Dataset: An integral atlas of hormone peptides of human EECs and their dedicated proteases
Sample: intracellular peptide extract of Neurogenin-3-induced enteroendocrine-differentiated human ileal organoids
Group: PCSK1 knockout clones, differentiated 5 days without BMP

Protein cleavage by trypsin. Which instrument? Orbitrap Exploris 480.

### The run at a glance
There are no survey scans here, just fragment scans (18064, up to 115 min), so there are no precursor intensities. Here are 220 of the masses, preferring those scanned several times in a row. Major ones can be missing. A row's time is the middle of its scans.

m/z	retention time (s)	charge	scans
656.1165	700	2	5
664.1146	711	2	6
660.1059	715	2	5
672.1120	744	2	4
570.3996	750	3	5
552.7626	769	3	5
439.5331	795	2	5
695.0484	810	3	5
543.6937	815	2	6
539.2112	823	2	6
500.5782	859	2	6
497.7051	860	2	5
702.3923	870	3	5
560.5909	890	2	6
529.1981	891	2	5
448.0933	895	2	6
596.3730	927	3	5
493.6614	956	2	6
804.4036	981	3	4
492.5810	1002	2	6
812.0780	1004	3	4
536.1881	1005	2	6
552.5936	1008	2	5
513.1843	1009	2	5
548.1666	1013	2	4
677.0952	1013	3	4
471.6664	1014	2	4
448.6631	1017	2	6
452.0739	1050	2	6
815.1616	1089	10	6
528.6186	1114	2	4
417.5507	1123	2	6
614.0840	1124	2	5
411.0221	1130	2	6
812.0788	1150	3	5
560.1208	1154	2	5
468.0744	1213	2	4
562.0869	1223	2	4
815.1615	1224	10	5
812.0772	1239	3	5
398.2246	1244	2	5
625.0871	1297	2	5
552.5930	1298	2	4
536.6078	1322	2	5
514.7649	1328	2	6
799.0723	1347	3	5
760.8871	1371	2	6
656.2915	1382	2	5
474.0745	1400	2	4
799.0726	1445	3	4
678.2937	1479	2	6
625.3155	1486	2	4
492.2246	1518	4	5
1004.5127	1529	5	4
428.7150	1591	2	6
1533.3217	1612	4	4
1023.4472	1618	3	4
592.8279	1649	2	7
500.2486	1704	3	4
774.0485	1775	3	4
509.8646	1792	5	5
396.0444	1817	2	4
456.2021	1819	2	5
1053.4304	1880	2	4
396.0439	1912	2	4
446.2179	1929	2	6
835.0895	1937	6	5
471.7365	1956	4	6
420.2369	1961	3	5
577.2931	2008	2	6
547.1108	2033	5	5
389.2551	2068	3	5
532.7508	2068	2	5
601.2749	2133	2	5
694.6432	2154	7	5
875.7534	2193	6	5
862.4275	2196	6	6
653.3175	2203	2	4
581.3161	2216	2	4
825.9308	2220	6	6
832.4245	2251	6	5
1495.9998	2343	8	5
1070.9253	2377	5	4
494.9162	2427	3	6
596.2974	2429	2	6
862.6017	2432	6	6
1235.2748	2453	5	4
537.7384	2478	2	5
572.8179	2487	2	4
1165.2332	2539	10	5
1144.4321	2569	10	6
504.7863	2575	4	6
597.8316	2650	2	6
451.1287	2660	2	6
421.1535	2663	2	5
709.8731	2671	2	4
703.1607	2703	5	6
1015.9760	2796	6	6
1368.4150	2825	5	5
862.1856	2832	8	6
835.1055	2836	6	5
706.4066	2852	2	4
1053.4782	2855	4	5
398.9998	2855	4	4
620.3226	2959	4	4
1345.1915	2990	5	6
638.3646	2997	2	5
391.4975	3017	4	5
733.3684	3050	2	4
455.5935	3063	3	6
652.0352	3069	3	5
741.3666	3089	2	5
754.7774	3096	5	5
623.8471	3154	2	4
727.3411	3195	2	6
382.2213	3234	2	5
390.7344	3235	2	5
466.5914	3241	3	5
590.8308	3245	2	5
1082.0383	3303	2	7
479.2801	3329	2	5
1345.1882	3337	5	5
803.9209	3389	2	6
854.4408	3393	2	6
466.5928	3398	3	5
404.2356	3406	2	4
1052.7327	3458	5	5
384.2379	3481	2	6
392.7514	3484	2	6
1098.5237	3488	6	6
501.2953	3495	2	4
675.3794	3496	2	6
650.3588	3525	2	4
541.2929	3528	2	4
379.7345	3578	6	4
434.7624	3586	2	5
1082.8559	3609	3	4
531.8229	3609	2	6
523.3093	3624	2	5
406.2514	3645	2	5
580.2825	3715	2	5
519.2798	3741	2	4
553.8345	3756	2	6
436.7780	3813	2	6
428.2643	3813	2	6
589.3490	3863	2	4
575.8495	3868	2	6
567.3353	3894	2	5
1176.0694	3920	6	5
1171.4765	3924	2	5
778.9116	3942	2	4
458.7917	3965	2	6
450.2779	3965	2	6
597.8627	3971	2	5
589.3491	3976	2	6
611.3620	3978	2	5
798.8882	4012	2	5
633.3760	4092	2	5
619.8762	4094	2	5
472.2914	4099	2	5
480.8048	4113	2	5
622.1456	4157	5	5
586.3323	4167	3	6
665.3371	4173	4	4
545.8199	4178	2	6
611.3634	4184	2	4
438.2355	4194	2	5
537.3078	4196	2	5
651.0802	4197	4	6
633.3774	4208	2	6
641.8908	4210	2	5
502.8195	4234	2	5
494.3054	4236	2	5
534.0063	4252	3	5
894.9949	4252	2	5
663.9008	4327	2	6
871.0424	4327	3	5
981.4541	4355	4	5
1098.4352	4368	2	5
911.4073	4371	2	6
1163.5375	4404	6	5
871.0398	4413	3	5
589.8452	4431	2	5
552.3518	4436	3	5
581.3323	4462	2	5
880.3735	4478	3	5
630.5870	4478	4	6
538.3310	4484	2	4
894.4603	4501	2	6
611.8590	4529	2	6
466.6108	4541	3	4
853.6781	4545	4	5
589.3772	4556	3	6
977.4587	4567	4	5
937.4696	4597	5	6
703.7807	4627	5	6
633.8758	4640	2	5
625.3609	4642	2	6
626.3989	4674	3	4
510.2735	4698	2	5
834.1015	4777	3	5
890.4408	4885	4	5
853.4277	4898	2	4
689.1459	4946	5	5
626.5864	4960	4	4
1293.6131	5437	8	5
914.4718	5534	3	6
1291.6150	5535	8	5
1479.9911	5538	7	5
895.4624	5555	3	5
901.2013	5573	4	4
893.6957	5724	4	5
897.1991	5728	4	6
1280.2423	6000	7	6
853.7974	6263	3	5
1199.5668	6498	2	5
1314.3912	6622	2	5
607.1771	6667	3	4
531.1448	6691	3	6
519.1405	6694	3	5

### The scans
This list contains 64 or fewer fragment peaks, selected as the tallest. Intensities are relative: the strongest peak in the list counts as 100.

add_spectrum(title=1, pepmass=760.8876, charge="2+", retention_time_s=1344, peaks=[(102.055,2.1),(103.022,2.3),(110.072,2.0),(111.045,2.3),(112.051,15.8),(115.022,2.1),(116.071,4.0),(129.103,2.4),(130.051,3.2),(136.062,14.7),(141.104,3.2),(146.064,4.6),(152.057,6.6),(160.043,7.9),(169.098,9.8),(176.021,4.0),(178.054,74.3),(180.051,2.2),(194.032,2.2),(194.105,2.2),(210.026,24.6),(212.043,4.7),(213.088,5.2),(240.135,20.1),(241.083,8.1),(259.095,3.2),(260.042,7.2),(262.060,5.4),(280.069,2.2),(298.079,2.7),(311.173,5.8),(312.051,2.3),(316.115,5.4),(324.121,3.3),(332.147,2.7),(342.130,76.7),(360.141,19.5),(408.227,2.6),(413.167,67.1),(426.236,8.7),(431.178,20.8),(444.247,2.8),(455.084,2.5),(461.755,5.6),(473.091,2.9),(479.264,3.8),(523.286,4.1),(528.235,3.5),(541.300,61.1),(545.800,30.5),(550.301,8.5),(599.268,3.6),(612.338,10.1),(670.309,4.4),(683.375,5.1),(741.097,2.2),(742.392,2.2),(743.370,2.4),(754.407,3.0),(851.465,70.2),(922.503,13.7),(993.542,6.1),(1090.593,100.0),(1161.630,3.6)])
Assigned peaks: y12 = 1090.593, b3-H2O = 342.130, y9 = 851.465, b4-H2O = 413.167, y5 = 541.300, y12++ = 545.800, b4 = 431.178, internal APA = 240.135, b3 = 360.141, y10 = 922.503, y6 = 612.338, internal AP = 169.098, y9++ = 426.236, b2-H2O = 241.083, y11 = 993.542, internal APAA = 311.173, y10++ = 461.755, y7 = 683.375, b7 = 670.309, y5-H2O = 523.286, internal PAAPAA = 479.264, b6 = 599.268, y13 = 1161.630, b5 = 528.235, b2 = 259.095, internal AP-CO = 141.104, b1 = 130.051, y8 = 754.407, y4 = 444.247, a3 = 332.147, internal PAAPA = 408.227, y1-H2O = 129.103, a1 = 102.055
Proposed peptide: (ac)-SETAPAAPAAAPPAEK
Conf.: almost certain

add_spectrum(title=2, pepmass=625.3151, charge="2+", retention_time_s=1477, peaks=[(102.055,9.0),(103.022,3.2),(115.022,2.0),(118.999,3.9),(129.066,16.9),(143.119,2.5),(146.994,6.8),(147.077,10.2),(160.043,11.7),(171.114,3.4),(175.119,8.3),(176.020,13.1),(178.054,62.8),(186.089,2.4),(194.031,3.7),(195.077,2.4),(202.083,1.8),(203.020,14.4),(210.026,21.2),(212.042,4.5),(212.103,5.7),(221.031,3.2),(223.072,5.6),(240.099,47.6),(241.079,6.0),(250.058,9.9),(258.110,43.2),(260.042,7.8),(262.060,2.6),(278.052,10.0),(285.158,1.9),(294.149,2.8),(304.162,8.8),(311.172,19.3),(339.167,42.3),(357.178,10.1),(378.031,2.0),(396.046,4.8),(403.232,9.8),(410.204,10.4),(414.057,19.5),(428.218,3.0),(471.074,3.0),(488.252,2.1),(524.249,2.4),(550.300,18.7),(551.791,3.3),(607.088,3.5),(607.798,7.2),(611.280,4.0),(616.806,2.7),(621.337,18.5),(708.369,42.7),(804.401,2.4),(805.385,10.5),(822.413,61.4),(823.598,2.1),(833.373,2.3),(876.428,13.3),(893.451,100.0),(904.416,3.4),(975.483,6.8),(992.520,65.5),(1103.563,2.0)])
Assigned peaks: y8 = 893.451, y9 = 992.520, y7 = 822.413, b2-H2O = 240.099, b2 = 258.110, y6 = 708.369, b3-H2O = 339.167, y5++ = 311.172, y4 = 550.300, y5 = 621.337, y8-NH3 = 876.428, y7-NH3 = 805.385, b4-H2O = 410.204, b3 = 357.178, y3 = 403.232, a1 = 102.055, y2 = 304.162, y1 = 175.119, b2-NH3 = 241.079, b6-H2O = 611.280, internal VA = 171.114, y10-H2O++ = 551.791, b4 = 428.218, p-NH3++ = 616.806, internal VA-CO = 143.119, b5-H2O = 524.249, y7-H2O = 804.401, internal AN = 186.089, y9-NH3++ = 488.252, internal VAN = 285.158, internal NS = 202.083
Proposed peptide: EQVANSAFVER
Conf.: almost certain

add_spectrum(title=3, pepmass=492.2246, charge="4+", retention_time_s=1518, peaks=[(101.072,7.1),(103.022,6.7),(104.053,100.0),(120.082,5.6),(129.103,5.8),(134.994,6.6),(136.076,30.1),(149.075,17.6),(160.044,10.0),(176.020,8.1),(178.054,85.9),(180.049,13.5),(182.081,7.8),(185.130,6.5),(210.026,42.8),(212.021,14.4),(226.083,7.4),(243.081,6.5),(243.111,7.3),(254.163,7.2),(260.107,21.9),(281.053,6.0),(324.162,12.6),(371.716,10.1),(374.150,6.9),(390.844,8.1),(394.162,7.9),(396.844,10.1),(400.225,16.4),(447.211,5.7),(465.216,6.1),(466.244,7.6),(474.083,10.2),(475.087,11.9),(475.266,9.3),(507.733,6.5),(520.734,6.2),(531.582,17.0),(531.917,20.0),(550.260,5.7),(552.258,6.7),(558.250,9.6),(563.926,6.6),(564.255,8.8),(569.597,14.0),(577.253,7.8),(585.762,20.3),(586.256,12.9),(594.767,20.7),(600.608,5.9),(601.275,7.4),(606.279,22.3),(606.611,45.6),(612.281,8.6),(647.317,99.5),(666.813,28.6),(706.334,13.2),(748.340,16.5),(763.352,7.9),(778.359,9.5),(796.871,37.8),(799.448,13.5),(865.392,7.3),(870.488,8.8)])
Assigned peaks: Imm-M = 104.053, y5 = 647.317, y13++ = 796.871, Imm-Y = 136.076, y11++ = 666.813, b2 = 260.107, b10++ = 594.767, b10-H2O++ = 585.762, y13+++ 13C = 531.917, y13+++ = 531.582, y12++ = 748.340, y14+++ = 569.597, b10-NH3++ = 586.256, y5++ = 324.162, b10+++ = 396.844, y6 = 778.359, y15+++ = 612.281, y3 = 394.162, y1 = 182.081, internal PRPD = 466.244, internal QN = 243.111, y7 = 865.392, internal PR = 254.163, Imm-Q = 101.072, b3 = 374.150, b2-NH3 = 243.081, b8++ = 507.733, y4 = 550.260
Proposed peptide: MQNPYSRHSSMPRPDY
Conf.: almost certain

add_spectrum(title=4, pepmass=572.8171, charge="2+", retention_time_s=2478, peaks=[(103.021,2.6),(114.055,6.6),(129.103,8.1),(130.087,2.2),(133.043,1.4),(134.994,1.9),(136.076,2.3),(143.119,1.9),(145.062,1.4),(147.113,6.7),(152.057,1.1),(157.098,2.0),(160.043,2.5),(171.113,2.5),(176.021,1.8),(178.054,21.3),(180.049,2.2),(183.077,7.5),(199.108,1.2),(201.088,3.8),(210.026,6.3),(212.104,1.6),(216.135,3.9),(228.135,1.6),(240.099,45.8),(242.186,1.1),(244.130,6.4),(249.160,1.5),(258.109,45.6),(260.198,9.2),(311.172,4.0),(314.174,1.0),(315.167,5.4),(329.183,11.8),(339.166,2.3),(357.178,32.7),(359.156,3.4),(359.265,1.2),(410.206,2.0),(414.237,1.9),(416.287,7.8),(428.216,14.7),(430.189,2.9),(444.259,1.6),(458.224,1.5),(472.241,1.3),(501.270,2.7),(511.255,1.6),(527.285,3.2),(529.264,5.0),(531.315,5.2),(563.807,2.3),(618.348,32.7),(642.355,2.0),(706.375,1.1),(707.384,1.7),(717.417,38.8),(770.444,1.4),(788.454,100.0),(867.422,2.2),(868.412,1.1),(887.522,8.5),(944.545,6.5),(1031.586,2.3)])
Assigned peaks: y8 = 788.454, b3-H2O = 240.099, b3 = 258.109, y7 = 717.417, y6 = 618.348, b4 = 357.178, b5 = 428.216, a4 = 329.183, y2 = 260.198, y9 = 887.522, y1-H2O = 129.103, y4 = 416.287, b2-H2O = 183.077, y1 = 147.113, b1 = 114.055, y10 = 944.545, internal SGV = 244.130, internal SGVA = 315.167, y5 = 531.315, b2 = 201.088, internal VSDG = 359.156, b6 = 527.285, internal VA = 171.113, y11 = 1031.586, p-H2O++ = 563.807, b4-H2O = 339.166, y1-NH3 = 130.087, b10-H2O = 867.422, internal GV = 157.098, b5-H2O = 410.206, internal VA-CO = 143.119, internal GVA = 228.135, internal SG = 145.062, y8-H2O = 770.444, y3 = 359.265, y2-H2O = 242.186
Proposed peptide: (ac)-ASGVAVSDGVIK
Conf.: almost certain

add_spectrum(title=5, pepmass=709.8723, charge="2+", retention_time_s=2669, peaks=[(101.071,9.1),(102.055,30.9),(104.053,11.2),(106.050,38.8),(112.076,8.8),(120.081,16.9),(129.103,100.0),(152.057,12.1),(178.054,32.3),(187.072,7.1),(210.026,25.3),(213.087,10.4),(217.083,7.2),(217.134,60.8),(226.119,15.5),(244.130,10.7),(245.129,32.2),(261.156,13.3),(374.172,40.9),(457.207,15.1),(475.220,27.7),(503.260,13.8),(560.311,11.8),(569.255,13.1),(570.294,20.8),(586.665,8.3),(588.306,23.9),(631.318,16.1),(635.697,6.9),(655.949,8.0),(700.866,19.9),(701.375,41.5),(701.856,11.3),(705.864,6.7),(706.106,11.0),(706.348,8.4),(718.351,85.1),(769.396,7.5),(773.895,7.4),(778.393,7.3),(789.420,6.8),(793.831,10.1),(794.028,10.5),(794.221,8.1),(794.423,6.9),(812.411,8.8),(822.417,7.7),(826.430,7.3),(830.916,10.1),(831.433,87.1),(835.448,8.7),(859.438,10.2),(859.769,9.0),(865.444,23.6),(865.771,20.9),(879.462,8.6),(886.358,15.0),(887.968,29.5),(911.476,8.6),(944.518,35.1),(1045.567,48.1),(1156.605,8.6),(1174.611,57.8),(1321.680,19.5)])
Assigned peaks: y1-H2O = 129.103, y8 = 831.433, y7 = 718.351, a2 = 217.134, y11 = 1174.611, y10 = 1045.567, b3 = 374.172, y9 = 944.518, b2 = 245.129, Imm-E = 102.055, b4 = 475.220, b5 = 588.306, b5-H2O = 570.294, p-H2O++ = 700.866, y12 = 1321.680, Imm-F = 120.081, y6 = 631.318, b4-H2O = 457.207, y5 = 503.260, y3 = 261.156, a5 = 560.311, y3-NH3 = 244.130, Imm-Q = 101.071, y11-H2O = 1156.605
Proposed peptide: PFETLLSQNQGGK
Conf.: almost certain

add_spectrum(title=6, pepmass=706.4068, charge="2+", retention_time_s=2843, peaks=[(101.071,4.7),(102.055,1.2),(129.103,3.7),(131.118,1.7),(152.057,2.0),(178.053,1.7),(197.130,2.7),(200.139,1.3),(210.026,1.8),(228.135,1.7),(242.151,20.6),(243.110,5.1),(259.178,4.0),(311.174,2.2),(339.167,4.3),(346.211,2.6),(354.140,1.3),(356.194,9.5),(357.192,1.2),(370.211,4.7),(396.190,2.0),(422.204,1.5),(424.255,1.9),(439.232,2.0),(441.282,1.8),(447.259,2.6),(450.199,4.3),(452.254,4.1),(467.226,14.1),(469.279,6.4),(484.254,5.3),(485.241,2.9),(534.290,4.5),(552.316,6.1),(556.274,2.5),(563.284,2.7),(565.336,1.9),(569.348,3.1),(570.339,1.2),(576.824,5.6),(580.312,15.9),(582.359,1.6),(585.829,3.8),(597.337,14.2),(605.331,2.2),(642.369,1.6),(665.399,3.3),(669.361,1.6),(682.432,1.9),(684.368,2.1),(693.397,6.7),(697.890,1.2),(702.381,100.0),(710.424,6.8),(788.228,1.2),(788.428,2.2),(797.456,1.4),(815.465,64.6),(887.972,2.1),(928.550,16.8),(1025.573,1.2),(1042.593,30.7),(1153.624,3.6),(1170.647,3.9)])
Assigned peaks: y8 = 702.381, y9 = 815.465, y11 = 1042.593, b3 = 242.151, y10 = 928.550, b6-NH3 = 580.312, b6 = 597.337, b5-NH3 = 467.226, internal LQN = 356.194, b7 = 710.424, b7-NH3 = 693.397, internal LQNI = 469.279, y12-H2O++ = 576.824, b5 = 484.254, internal QN = 243.110, a2 = 101.071, b4 = 370.211, y6 = 534.290, y12 = 1170.647, y12++ = 585.829, y1-H2O = 129.103, y12-NH3 = 1153.624, internal PASTGA = 485.241, y4 = 346.211, y5 = 447.259, y7 = 605.331, y8-H2O = 684.368, a7 = 682.432, internal NI = 228.135, y13++ = 642.369, y9-H2O = 797.456, y2-H2O = 200.139, p-NH3++ = 697.890, y11-NH3 = 1025.573
Proposed peptide: GALQNIIPASTGAAK
Conf.: almost certain

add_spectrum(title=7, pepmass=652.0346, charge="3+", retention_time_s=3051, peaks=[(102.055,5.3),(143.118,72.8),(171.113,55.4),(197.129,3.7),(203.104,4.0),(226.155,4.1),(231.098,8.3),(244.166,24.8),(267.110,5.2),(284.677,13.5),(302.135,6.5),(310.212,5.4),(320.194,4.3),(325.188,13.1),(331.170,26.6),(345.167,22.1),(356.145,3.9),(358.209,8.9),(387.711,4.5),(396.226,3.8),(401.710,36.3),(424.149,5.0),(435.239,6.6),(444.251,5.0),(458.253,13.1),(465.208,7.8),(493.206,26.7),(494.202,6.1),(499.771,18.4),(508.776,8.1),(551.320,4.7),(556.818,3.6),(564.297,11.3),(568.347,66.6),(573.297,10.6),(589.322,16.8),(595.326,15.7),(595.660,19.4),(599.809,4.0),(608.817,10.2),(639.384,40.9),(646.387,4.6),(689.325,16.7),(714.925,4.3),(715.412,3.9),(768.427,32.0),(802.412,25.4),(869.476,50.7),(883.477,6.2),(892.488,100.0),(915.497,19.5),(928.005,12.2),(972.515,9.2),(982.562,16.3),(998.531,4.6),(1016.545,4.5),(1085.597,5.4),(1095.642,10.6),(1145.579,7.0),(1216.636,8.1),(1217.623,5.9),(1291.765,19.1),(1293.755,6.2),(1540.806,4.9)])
Assigned peaks: y16++ = 892.488, a2 = 143.118, y5 = 568.347, b2 = 171.113, y8 = 869.476, y6 = 639.384, y7 = 768.427, internal PEEH = 493.206, y2 = 244.166, y16+++ 13C = 595.660, y12 = 1291.765, internal PEEHPV = 689.325, y9 = 982.562, y16+++ = 595.326, y5++ = 284.677, internal PLN = 325.188, y17++ = 928.005, y10 = 1095.642, b9 = 972.515, y3 = 358.209, internal TE = 231.098, y8++ = 435.239, internal TEA = 302.135, y16-H2O++ = 883.477, internal PVL = 310.212, b10 = 1085.597, Imm-E = 102.055, internal EH = 267.110, y5-NH3 = 551.320, y12++ = 646.387, y6++ = 320.194, y2-H2O = 226.155, internal TE-CO = 203.104, internal PEE = 356.145, internal APLN = 396.226, internal PV = 197.129
Proposed peptide: VAPEEHPVLLTEAPLNPK
Conf.: almost certain

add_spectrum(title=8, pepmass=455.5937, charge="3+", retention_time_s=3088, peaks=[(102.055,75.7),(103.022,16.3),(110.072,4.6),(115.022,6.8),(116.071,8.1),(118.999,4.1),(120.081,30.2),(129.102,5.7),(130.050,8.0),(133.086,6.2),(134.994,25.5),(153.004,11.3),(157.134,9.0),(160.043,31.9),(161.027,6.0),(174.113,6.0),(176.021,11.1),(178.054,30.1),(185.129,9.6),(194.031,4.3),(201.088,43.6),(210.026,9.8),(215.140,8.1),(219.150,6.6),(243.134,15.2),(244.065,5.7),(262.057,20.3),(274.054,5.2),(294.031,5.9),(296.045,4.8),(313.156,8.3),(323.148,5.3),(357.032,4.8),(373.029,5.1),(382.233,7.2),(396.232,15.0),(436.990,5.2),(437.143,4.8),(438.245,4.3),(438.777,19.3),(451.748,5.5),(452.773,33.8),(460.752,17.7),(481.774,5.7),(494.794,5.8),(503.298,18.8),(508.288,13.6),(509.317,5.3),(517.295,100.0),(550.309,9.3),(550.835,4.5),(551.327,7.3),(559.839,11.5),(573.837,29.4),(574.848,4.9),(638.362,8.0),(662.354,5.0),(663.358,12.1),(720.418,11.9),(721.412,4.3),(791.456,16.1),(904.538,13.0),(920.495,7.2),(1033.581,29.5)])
Assigned peaks: b11++ = 517.295, Imm-E = 102.055, y2-H2O = 201.088, b10++ = 452.773, b11 = 1033.581, b12++ = 573.837, b9 = 791.456, b9++ = 396.232, b11-H2O++ = 508.288, b10 = 904.538, b8 = 720.418, b6 = 550.309, b13++ = 638.362, b4 = 323.148, Imm-H = 110.072
Proposed peptide: AGGHKVGLALELEA
Conf.: almost certain

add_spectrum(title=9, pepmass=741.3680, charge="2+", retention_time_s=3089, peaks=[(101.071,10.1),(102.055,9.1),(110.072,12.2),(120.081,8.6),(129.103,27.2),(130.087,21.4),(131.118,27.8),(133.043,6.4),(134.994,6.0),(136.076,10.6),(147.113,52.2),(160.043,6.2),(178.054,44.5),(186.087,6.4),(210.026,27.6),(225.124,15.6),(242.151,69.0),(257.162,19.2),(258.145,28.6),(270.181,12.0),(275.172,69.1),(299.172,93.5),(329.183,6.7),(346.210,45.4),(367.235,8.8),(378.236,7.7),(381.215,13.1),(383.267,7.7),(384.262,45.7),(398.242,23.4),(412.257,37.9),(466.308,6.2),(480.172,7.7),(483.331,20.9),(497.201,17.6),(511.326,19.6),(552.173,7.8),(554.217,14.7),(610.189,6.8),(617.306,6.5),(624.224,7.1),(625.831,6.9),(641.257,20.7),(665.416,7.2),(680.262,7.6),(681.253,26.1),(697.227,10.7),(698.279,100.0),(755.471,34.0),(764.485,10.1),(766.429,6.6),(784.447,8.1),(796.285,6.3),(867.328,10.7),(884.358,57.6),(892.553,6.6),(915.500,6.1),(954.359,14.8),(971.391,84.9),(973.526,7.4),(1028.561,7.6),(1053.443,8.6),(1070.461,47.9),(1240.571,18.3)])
Assigned peaks: y7 = 698.279, b3 = 299.172, y9 = 971.391, y2 = 275.172, b2 = 242.151, y8 = 884.358, y1 = 147.113, y10 = 1070.461, a4 = 384.262, y3 = 346.210, b4 = 412.257, y2-NH3 = 258.145, y1-H2O = 129.103, y7-NH3 = 681.253, internal QGIV = 398.242, y1-NH3 = 130.087, a5 = 483.331, y6 = 641.257, b5 = 511.326, y2-H2O = 257.162, y12 = 1240.571, y4 = 497.201, b2-NH3 = 225.124, y9-NH3 = 954.359, internal GIV = 270.181, y8-NH3 = 867.328, Imm-Q = 101.071, y10-NH3 = 1053.443, y4-NH3 = 480.172, y7-H2O = 680.262, y3-NH3 = 329.183, b7-H2O = 766.429, internal QG = 186.087
Proposed peptide: LQGIVSWGSGC(triox)AQK
Conf.: highly likely

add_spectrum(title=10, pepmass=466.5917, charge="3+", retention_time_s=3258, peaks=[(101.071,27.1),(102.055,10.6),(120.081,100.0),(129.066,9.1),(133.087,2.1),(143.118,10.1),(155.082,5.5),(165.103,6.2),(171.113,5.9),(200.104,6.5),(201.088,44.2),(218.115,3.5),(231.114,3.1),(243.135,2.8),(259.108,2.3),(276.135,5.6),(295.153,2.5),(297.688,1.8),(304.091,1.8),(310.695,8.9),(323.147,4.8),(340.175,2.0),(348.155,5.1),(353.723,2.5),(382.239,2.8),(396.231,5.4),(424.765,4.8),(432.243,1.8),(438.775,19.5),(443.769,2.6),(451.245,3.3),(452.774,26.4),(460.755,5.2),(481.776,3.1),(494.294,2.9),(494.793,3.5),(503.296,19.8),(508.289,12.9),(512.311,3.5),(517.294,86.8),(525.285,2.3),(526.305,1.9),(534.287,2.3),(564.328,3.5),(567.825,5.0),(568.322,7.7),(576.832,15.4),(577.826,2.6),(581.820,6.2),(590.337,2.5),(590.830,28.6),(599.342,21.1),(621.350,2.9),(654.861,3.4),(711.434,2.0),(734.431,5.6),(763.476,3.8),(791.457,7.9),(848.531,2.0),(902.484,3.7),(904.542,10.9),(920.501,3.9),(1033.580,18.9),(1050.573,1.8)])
Assigned peaks: Imm-F = 120.081, b11++ = 517.294, y2-NH3 = 201.088, b12++ = 590.830, a2 = 101.071, b10++ = 452.774, b11 = 1033.580, b11-H2O++ = 508.289, b10 = 904.542, Imm-E = 102.055, internal LG-CO = 143.118, b2 = 129.066, b9 = 791.457, y2-H2O = 200.104, b12-H2O++ = 581.820, internal LG = 171.113, internal FQ = 276.135, b8 = 734.431, b9++ = 396.231, y3-NH3 = 348.155, b4 = 323.147, b6 = 564.328, y2 = 218.115, b13++ = 654.861, b5 = 451.245, b7 = 621.350, internal LE = 243.135, b10-H2O++ = 443.769, a4 = 295.153
Proposed peptide: AGGHKLGLGLEFQA
Conf.: almost certain

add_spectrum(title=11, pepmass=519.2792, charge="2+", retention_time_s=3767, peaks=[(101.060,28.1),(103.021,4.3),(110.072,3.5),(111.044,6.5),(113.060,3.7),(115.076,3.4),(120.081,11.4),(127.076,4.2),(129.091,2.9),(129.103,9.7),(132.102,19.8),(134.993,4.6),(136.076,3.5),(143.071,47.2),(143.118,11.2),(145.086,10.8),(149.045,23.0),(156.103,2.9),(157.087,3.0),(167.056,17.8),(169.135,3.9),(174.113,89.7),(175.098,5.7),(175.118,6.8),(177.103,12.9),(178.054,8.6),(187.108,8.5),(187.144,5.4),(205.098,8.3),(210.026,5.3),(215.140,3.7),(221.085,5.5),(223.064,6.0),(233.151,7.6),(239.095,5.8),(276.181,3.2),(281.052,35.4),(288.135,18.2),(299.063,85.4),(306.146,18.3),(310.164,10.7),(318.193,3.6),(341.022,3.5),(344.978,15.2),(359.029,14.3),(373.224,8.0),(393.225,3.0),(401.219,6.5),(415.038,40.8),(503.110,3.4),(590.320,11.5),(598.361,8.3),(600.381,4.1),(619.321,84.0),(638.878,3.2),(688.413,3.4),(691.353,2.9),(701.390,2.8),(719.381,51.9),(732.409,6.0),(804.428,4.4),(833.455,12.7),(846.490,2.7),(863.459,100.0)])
Assigned peaks: y5 = 619.321, b3 = 306.146, b3-H2O = 288.135, a2 = 177.103, y7 = 833.455, Imm-F = 120.081, y5++ = 310.164, b2 = 205.098, y1 = 175.118, b4-H2O = 401.219, y6 = 732.409, y3 = 393.225
Proposed peptide: GFTIPEAFR
Conf.: almost certain

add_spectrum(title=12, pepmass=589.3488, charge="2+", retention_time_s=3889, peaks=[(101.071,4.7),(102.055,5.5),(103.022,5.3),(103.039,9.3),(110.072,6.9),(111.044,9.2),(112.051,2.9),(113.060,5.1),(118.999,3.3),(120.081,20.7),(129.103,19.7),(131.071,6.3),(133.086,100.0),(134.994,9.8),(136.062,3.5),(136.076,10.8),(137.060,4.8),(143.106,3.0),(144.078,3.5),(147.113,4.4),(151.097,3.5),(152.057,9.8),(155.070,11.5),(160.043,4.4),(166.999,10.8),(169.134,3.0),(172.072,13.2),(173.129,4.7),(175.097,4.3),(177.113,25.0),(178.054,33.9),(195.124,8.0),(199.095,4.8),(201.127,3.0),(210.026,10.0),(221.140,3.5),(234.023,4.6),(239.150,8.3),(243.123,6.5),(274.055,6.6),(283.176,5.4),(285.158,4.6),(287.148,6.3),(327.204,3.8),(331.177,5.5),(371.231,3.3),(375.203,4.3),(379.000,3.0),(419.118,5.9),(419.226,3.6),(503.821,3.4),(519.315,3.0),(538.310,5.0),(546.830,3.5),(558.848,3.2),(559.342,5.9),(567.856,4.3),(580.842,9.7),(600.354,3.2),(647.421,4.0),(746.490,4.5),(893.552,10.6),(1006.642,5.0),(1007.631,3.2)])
Assigned peaks: Imm-F = 120.081, y1-H2O = 129.103, b1 = 172.072, y8 = 893.552, p-NH3++ = 580.842, y9 = 1006.642, Imm-Q = 101.071, b2 = 285.158, y7 = 746.490, y1 = 147.113, y6 = 647.421, a1 = 144.078, y9++ = 503.821, y5 = 519.315
Proposed peptide: (carb)-QIFVKTLTGK
Conf.: more likely than not

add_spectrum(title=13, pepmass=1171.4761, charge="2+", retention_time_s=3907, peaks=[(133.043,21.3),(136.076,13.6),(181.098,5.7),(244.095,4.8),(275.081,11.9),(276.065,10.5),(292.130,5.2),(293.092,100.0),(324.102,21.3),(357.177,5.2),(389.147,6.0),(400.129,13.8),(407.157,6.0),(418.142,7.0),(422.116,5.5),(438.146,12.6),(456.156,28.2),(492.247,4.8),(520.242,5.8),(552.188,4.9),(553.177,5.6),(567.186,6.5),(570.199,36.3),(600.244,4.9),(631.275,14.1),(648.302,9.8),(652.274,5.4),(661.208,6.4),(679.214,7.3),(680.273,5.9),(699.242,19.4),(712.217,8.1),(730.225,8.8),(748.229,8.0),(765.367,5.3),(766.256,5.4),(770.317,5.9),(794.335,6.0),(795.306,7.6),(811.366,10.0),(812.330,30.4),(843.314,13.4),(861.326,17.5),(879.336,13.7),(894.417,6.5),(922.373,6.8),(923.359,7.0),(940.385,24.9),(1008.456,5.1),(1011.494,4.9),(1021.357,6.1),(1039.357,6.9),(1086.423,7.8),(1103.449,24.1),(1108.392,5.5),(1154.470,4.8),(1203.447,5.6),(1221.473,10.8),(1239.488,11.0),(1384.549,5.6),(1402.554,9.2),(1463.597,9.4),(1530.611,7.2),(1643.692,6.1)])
Assigned peaks: y2 = 293.092, y4 = 570.199, y6 = 812.330, y3 = 456.156, y7 = 940.385, y8 = 1103.449, Imm-C(cam) = 133.043, internal YC(cam) = 324.102, y5 = 699.242, b7-H2O = 861.326, b3-H2O = 400.129, b7 = 879.336, Imm-Y = 136.076, y3-H2O = 438.146, y2-H2O = 275.081, b10 = 1239.488, b10-H2O = 1221.473, y2-NH3 = 276.065, y11 = 1463.597, b11 = 1402.554, y8-NH3 = 1086.423, y6-NH3 = 795.306, b5 = 679.214, b12 = 1530.611, b3 = 418.142, y7-NH3 = 923.359, y7-H2O = 922.373, internal ENYC(cam) = 567.186, b5-H2O = 661.208, b13 = 1643.692, b8-H2O = 1021.357, internal ENY = 407.157, internal ENY-H2O = 389.147, internal LENY = 520.242, b11-H2O = 1384.549, y4-NH3 = 553.177, b9-H2O = 1108.392, internal C(cam)C(cam)T = 422.116, b6 = 766.256, internal YQ = 292.130, internal LEN = 357.177, y4-H2O = 552.188, internal EN = 244.095, internal SLYQ = 492.247
Proposed peptide: EQC(cam)C(cam)TSIC(cam)SLYQLENYC(cam)N
Conf.: almost certain

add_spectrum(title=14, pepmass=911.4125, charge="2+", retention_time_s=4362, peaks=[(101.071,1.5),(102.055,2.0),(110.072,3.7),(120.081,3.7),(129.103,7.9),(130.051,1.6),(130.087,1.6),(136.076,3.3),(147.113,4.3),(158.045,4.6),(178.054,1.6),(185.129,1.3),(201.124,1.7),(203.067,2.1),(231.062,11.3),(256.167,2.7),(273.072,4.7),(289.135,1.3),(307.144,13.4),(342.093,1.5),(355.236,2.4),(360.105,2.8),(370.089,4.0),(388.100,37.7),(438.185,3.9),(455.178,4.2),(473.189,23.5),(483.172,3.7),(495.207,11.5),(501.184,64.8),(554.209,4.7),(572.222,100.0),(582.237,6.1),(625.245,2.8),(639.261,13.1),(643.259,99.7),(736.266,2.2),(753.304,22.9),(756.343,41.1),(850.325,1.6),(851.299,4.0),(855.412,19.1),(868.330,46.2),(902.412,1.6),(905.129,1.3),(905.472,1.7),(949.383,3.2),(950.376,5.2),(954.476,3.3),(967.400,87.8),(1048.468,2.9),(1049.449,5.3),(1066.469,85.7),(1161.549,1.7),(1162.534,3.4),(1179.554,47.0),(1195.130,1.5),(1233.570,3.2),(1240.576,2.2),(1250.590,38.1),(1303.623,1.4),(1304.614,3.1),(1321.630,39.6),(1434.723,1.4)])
Assigned peaks: b5 = 572.222, b6 = 643.259, y9 = 967.400, y10 = 1066.469, b4 = 501.184, y11 = 1179.554, y8 = 868.330, b7 = 756.343, y13 = 1321.630, y12 = 1250.590, b3 = 388.100, a4 = 473.189, y7 = 753.304, b8 = 855.412, y2 = 307.144, y6 = 639.261, y4 = 495.207, internal DD = 231.062, y1-H2O = 129.103, y5 = 582.237, y10-NH3 = 1049.449, y9-NH3 = 950.376, b2 = 273.072, b5-H2O = 554.209, b1 = 158.045, y1 = 147.113, b3-H2O = 370.089, y8-NH3 = 851.299, y3 = 438.185, b4-H2O = 483.172, y11-NH3 = 1162.534, b9 = 954.476, y9-H2O = 949.383, y12-NH3 = 1233.570, y10-H2O = 1048.468, b6-H2O = 625.245, a3 = 360.105, internal IAA = 256.167, internal AALV = 355.236, b12 = 1240.576, internal DD-CO = 203.067, y11-H2O = 1161.549, y8-H2O = 850.325, y1-NH3 = 130.087, a1 = 130.051, y13-H2O = 1303.623, y14 = 1434.723, y2-H2O = 289.135, internal IA = 185.129
Proposed peptide: (ac)-DDDIAALVVDNGSGMC(cam)K
Conf.: almost certain

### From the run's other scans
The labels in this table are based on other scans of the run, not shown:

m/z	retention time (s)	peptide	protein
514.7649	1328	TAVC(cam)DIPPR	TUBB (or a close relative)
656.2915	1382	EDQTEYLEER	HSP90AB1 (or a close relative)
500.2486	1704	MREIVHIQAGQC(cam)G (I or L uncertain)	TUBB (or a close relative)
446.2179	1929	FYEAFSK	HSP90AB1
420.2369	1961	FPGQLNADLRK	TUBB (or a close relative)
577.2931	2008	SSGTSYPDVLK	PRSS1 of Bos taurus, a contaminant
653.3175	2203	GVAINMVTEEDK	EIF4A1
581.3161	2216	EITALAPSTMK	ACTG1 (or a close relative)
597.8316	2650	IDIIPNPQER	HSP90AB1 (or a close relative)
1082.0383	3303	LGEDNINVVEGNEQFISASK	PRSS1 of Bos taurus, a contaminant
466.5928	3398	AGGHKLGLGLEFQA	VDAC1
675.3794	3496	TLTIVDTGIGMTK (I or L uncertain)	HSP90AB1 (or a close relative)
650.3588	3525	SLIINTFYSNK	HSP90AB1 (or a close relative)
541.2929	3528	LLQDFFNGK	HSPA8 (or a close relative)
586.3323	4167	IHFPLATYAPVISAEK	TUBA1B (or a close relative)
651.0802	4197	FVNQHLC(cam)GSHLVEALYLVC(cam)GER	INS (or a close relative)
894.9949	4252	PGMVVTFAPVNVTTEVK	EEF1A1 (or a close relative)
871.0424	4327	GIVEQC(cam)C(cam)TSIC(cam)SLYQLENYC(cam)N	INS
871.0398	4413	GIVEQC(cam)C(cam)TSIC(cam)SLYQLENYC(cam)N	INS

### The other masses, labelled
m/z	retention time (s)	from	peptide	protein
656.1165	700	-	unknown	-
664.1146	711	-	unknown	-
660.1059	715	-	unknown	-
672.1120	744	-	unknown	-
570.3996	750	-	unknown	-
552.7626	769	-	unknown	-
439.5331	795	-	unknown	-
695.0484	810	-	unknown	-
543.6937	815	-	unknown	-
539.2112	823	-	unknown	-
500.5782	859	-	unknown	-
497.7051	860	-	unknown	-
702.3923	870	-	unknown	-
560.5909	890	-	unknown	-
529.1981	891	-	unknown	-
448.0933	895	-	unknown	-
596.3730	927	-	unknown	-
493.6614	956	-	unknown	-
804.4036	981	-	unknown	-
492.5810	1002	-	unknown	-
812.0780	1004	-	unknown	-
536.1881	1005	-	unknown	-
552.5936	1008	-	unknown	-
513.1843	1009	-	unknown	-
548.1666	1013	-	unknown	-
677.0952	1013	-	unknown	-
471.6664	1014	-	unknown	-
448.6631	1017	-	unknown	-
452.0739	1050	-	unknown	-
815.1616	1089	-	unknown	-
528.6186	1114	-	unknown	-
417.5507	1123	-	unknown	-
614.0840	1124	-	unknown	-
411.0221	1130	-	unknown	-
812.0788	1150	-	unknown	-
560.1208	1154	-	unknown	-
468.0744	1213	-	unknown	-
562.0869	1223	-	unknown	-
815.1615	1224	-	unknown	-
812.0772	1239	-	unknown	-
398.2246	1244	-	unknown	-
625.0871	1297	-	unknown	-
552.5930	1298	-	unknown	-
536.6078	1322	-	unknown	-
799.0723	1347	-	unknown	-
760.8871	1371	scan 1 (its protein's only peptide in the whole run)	(ac)-SETAPAAPAAAPPAEK	H1-2 (rests on one peptide)
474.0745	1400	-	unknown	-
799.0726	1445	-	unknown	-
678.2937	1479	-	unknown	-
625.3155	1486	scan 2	EQVANSAFVER	HSP90AB1 (or a close relative)
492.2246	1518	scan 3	MQNPYSRHSSMPRPDY	MUC13
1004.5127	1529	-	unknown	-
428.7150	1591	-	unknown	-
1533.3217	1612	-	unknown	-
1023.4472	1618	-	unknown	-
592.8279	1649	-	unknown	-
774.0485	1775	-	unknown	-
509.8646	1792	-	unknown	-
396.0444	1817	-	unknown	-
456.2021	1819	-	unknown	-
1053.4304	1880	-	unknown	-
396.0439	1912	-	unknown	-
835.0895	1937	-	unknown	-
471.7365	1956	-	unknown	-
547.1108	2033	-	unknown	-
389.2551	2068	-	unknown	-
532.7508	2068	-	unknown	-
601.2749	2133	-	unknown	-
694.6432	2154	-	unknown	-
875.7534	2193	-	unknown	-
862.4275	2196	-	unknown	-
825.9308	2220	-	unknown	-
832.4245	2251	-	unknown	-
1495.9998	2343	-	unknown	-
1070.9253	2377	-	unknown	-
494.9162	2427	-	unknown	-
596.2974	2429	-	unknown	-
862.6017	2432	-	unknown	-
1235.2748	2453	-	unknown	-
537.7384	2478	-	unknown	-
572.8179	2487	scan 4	(ac)-ASGVAVSDGVIK	CFL1
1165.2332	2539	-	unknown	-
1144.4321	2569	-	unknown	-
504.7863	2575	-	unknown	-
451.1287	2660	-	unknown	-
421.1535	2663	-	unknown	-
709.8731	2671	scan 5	PFETLLSQNQGGK	GSTP1
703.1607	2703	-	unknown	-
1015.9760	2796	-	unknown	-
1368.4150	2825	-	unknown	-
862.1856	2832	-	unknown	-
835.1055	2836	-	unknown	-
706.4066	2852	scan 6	GALQNIIPASTGAAK	GAPDH
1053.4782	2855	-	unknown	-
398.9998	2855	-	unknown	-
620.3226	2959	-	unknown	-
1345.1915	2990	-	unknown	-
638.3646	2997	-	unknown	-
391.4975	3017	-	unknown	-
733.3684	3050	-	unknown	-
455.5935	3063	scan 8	AGGHKVGLALELEA	VDAC2
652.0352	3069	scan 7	VAPEEHPVLLTEAPLNPK	ACTG1 (or a close relative)
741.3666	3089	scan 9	LQGIVSWGSGC(triox)AQK	PRSS1 of Bos taurus, a contaminant
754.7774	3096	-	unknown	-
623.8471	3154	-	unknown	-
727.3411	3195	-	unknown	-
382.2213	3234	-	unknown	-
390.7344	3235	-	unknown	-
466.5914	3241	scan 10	AGGHKLGLGLEFQA	VDAC1
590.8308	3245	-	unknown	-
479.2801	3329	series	likely an ethoxylated polymer, one of a series with steps of C2H4O	-
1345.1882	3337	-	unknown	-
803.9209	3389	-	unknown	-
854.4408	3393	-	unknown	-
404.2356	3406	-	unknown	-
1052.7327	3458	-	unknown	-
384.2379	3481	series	likely an ethoxylated polymer, one of a series with steps of C2H4O	-
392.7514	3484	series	likely an ethoxylated polymer, one of a series with steps of C2H4O	-
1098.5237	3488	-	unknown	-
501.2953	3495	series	likely an ethoxylated polymer, one of a series with steps of C2H4O	-
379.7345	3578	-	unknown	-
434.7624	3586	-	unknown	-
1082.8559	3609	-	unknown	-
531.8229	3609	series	likely an ethoxylated polymer, one of a series with steps of C2H4O	-
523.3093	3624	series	likely an ethoxylated polymer, one of a series with steps of C2H4O	-
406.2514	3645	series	likely an ethoxylated polymer, one of a series with steps of C2H4O	-
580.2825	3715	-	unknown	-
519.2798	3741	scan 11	GFTIPEAFR	CLIC1
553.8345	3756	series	likely an ethoxylated polymer, one of a series with steps of C2H4O	-
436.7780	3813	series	likely an ethoxylated polymer, one of a series with steps of C2H4O	-
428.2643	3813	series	likely an ethoxylated polymer, one of a series with steps of C2H4O	-
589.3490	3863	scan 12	(carb)-QIFVKTLTGK (uncertain)	UBA52 (or a close relative), if the peptide is right
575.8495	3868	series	likely an ethoxylated polymer, one of a series with steps of C2H4O	-
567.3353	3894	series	likely an ethoxylated polymer, one of a series with steps of C2H4O	-
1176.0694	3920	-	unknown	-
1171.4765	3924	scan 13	EQC(cam)C(cam)TSIC(cam)SLYQLENYC(cam)N	INS
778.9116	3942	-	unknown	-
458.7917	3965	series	likely an ethoxylated polymer, one of a series with steps of C2H4O	-
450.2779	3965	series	likely an ethoxylated polymer, one of a series with steps of C2H4O	-
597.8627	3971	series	likely an ethoxylated polymer, one of a series with steps of C2H4O	-
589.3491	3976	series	likely an ethoxylated polymer, one of a series with steps of C2H4O	-
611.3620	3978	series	likely an ethoxylated polymer, one of a series with steps of C2H4O	-
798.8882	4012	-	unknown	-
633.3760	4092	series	likely an ethoxylated polymer, one of a series with steps of C2H4O	-
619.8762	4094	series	likely an ethoxylated polymer, one of a series with steps of C2H4O	-
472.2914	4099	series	likely an ethoxylated polymer, one of a series with steps of C2H4O	-
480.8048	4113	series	likely an ethoxylated polymer, one of a series with steps of C2H4O	-
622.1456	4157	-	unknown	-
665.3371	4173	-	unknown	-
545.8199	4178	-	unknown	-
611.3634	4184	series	likely an ethoxylated polymer, one of a series with steps of C2H4O	-
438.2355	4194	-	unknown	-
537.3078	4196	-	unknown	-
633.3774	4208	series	likely an ethoxylated polymer, one of a series with steps of C2H4O	-
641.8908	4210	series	likely an ethoxylated polymer, one of a series with steps of C2H4O	-
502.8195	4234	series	likely an ethoxylated polymer, one of a series with steps of C2H4O	-
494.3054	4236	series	likely an ethoxylated polymer, one of a series with steps of C2H4O	-
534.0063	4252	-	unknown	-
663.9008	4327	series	likely an ethoxylated polymer, one of a series with steps of C2H4O	-
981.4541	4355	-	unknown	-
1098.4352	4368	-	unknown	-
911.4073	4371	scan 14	(ac)-DDDIAALVVDNGSGMC(cam)K	ACTB
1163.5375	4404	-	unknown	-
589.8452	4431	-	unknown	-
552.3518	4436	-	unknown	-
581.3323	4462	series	likely an ethoxylated polymer, one of a series with steps of C2H4O	-
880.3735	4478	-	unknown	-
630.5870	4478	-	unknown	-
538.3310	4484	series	likely an ethoxylated polymer, one of a series with steps of C2H4O	-
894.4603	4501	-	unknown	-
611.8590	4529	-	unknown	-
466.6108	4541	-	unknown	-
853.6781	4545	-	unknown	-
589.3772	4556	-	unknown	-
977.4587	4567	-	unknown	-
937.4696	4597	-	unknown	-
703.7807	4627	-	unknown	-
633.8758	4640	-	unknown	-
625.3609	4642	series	likely an ethoxylated polymer, one of a series with steps of C2H4O	-
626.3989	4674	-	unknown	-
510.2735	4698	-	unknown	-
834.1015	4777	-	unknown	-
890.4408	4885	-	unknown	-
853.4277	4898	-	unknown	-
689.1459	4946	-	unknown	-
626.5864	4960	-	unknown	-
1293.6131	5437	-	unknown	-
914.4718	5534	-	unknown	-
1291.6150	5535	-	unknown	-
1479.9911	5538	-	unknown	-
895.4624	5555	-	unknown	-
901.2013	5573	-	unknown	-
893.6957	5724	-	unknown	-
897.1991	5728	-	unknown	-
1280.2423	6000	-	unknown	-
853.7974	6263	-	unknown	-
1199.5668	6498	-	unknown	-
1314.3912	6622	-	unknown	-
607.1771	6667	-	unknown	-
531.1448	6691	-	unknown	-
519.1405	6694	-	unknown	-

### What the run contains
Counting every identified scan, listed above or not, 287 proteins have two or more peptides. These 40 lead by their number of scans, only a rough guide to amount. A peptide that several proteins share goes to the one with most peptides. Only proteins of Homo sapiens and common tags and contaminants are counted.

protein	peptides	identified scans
Heat shock protein HSP 90-beta (HSP90AB1, P08238)	49	149
Actin, cytoplasmic 2 (ACTG1, P63261)	36	98
Tubulin beta chain (TUBB, P07437)	24	77
Elongation factor 1-alpha 1 (EEF1A1, P68104) (or a close relative)	25	70
Serine protease 1 (PRSS1, P00760, Bos taurus), a common contaminant	16	68
Heat shock cognate 71 kDa protein (HSPA8, P11142)	24	59
Tubulin alpha-1B chain (TUBA1B, P68363) (or a close relative)	21	57
Glyceraldehyde-3-phosphate dehydrogenase (GAPDH, P04406)	21	50
Alpha-enolase (ENO1, P06733)	25	46
Pyruvate kinase PKM (PKM, P14618)	20	41
Insulin (INS, P01308)	10	40
Elongation factor 2 (EEF2, P13639)	24	38
Alpha-actinin-1 (ACTN1, P12814)	23	38
Epidermal growth factor receptor (EGFR, P00533)	22	33
Peptidyl-prolyl cis-trans isomerase A (PPIA, P62937)	11	33
Keratin, type II cytoskeletal 8 (KRT8, P05787)	21	32
Annexin A2 (ANXA2, P07355)	19	32
Ezrin (EZR, P15311)	17	29
Peroxiredoxin-1 (PRDX1, Q06830)	12	29
Keratin, type I cytoskeletal 18 (KRT18, P05783)	20	28
Fatty acid synthase (FASN, P49327)	23	27
Heat shock protein HSP 90-alpha (HSP90AA1, P07900)	16	27
60 kDa heat shock protein, mitochondrial (HSPD1, P10809)	19	26
Chromogranin-A (CHGA, P10645)	16	25
Endoplasmic reticulum chaperone BiP (HSPA5, P11021)	15	25
Keratin, type II cytoskeletal 7 (KRT7, P08729)	17	24
Endoplasmin (HSP90B1, P14625)	16	24
Fructose-bisphosphate aldolase A (ALDOA, P04075)	10	23
14-3-3 protein zeta/delta (YWHAZ, P63104)	12	22
Mucin-13 (MUC13, Q9H3R2)	9	22
Albumin (ALB, P02769, Bos taurus), a common contaminant	16	21
Heat shock 70 kDa protein 1A (HSPA1A, P0DMV8)	15	21
Phosphoglycerate kinase 1 (PGK1, P00558)	11	20
Triosephosphate isomerase (TPI1, P60174)	11	20
Glutathione S-transferase P (GSTP1, P09211)	11	20
Nucleoside diphosphate kinase B (NME2, P22392)	11	20
Actin, cytoplasmic 1 (ACTB, P60709)	6	20
Heterogeneous nuclear ribonucleoproteins A2/B1 (HNRNPA2B1, P22626)	11	19
Histone H2A type 2-A (H2AC18, Q6FI13) (or a close relative)	9	19
Non-selective voltage-gated ion channel VDAC1 (VDAC1, P21796)	6	19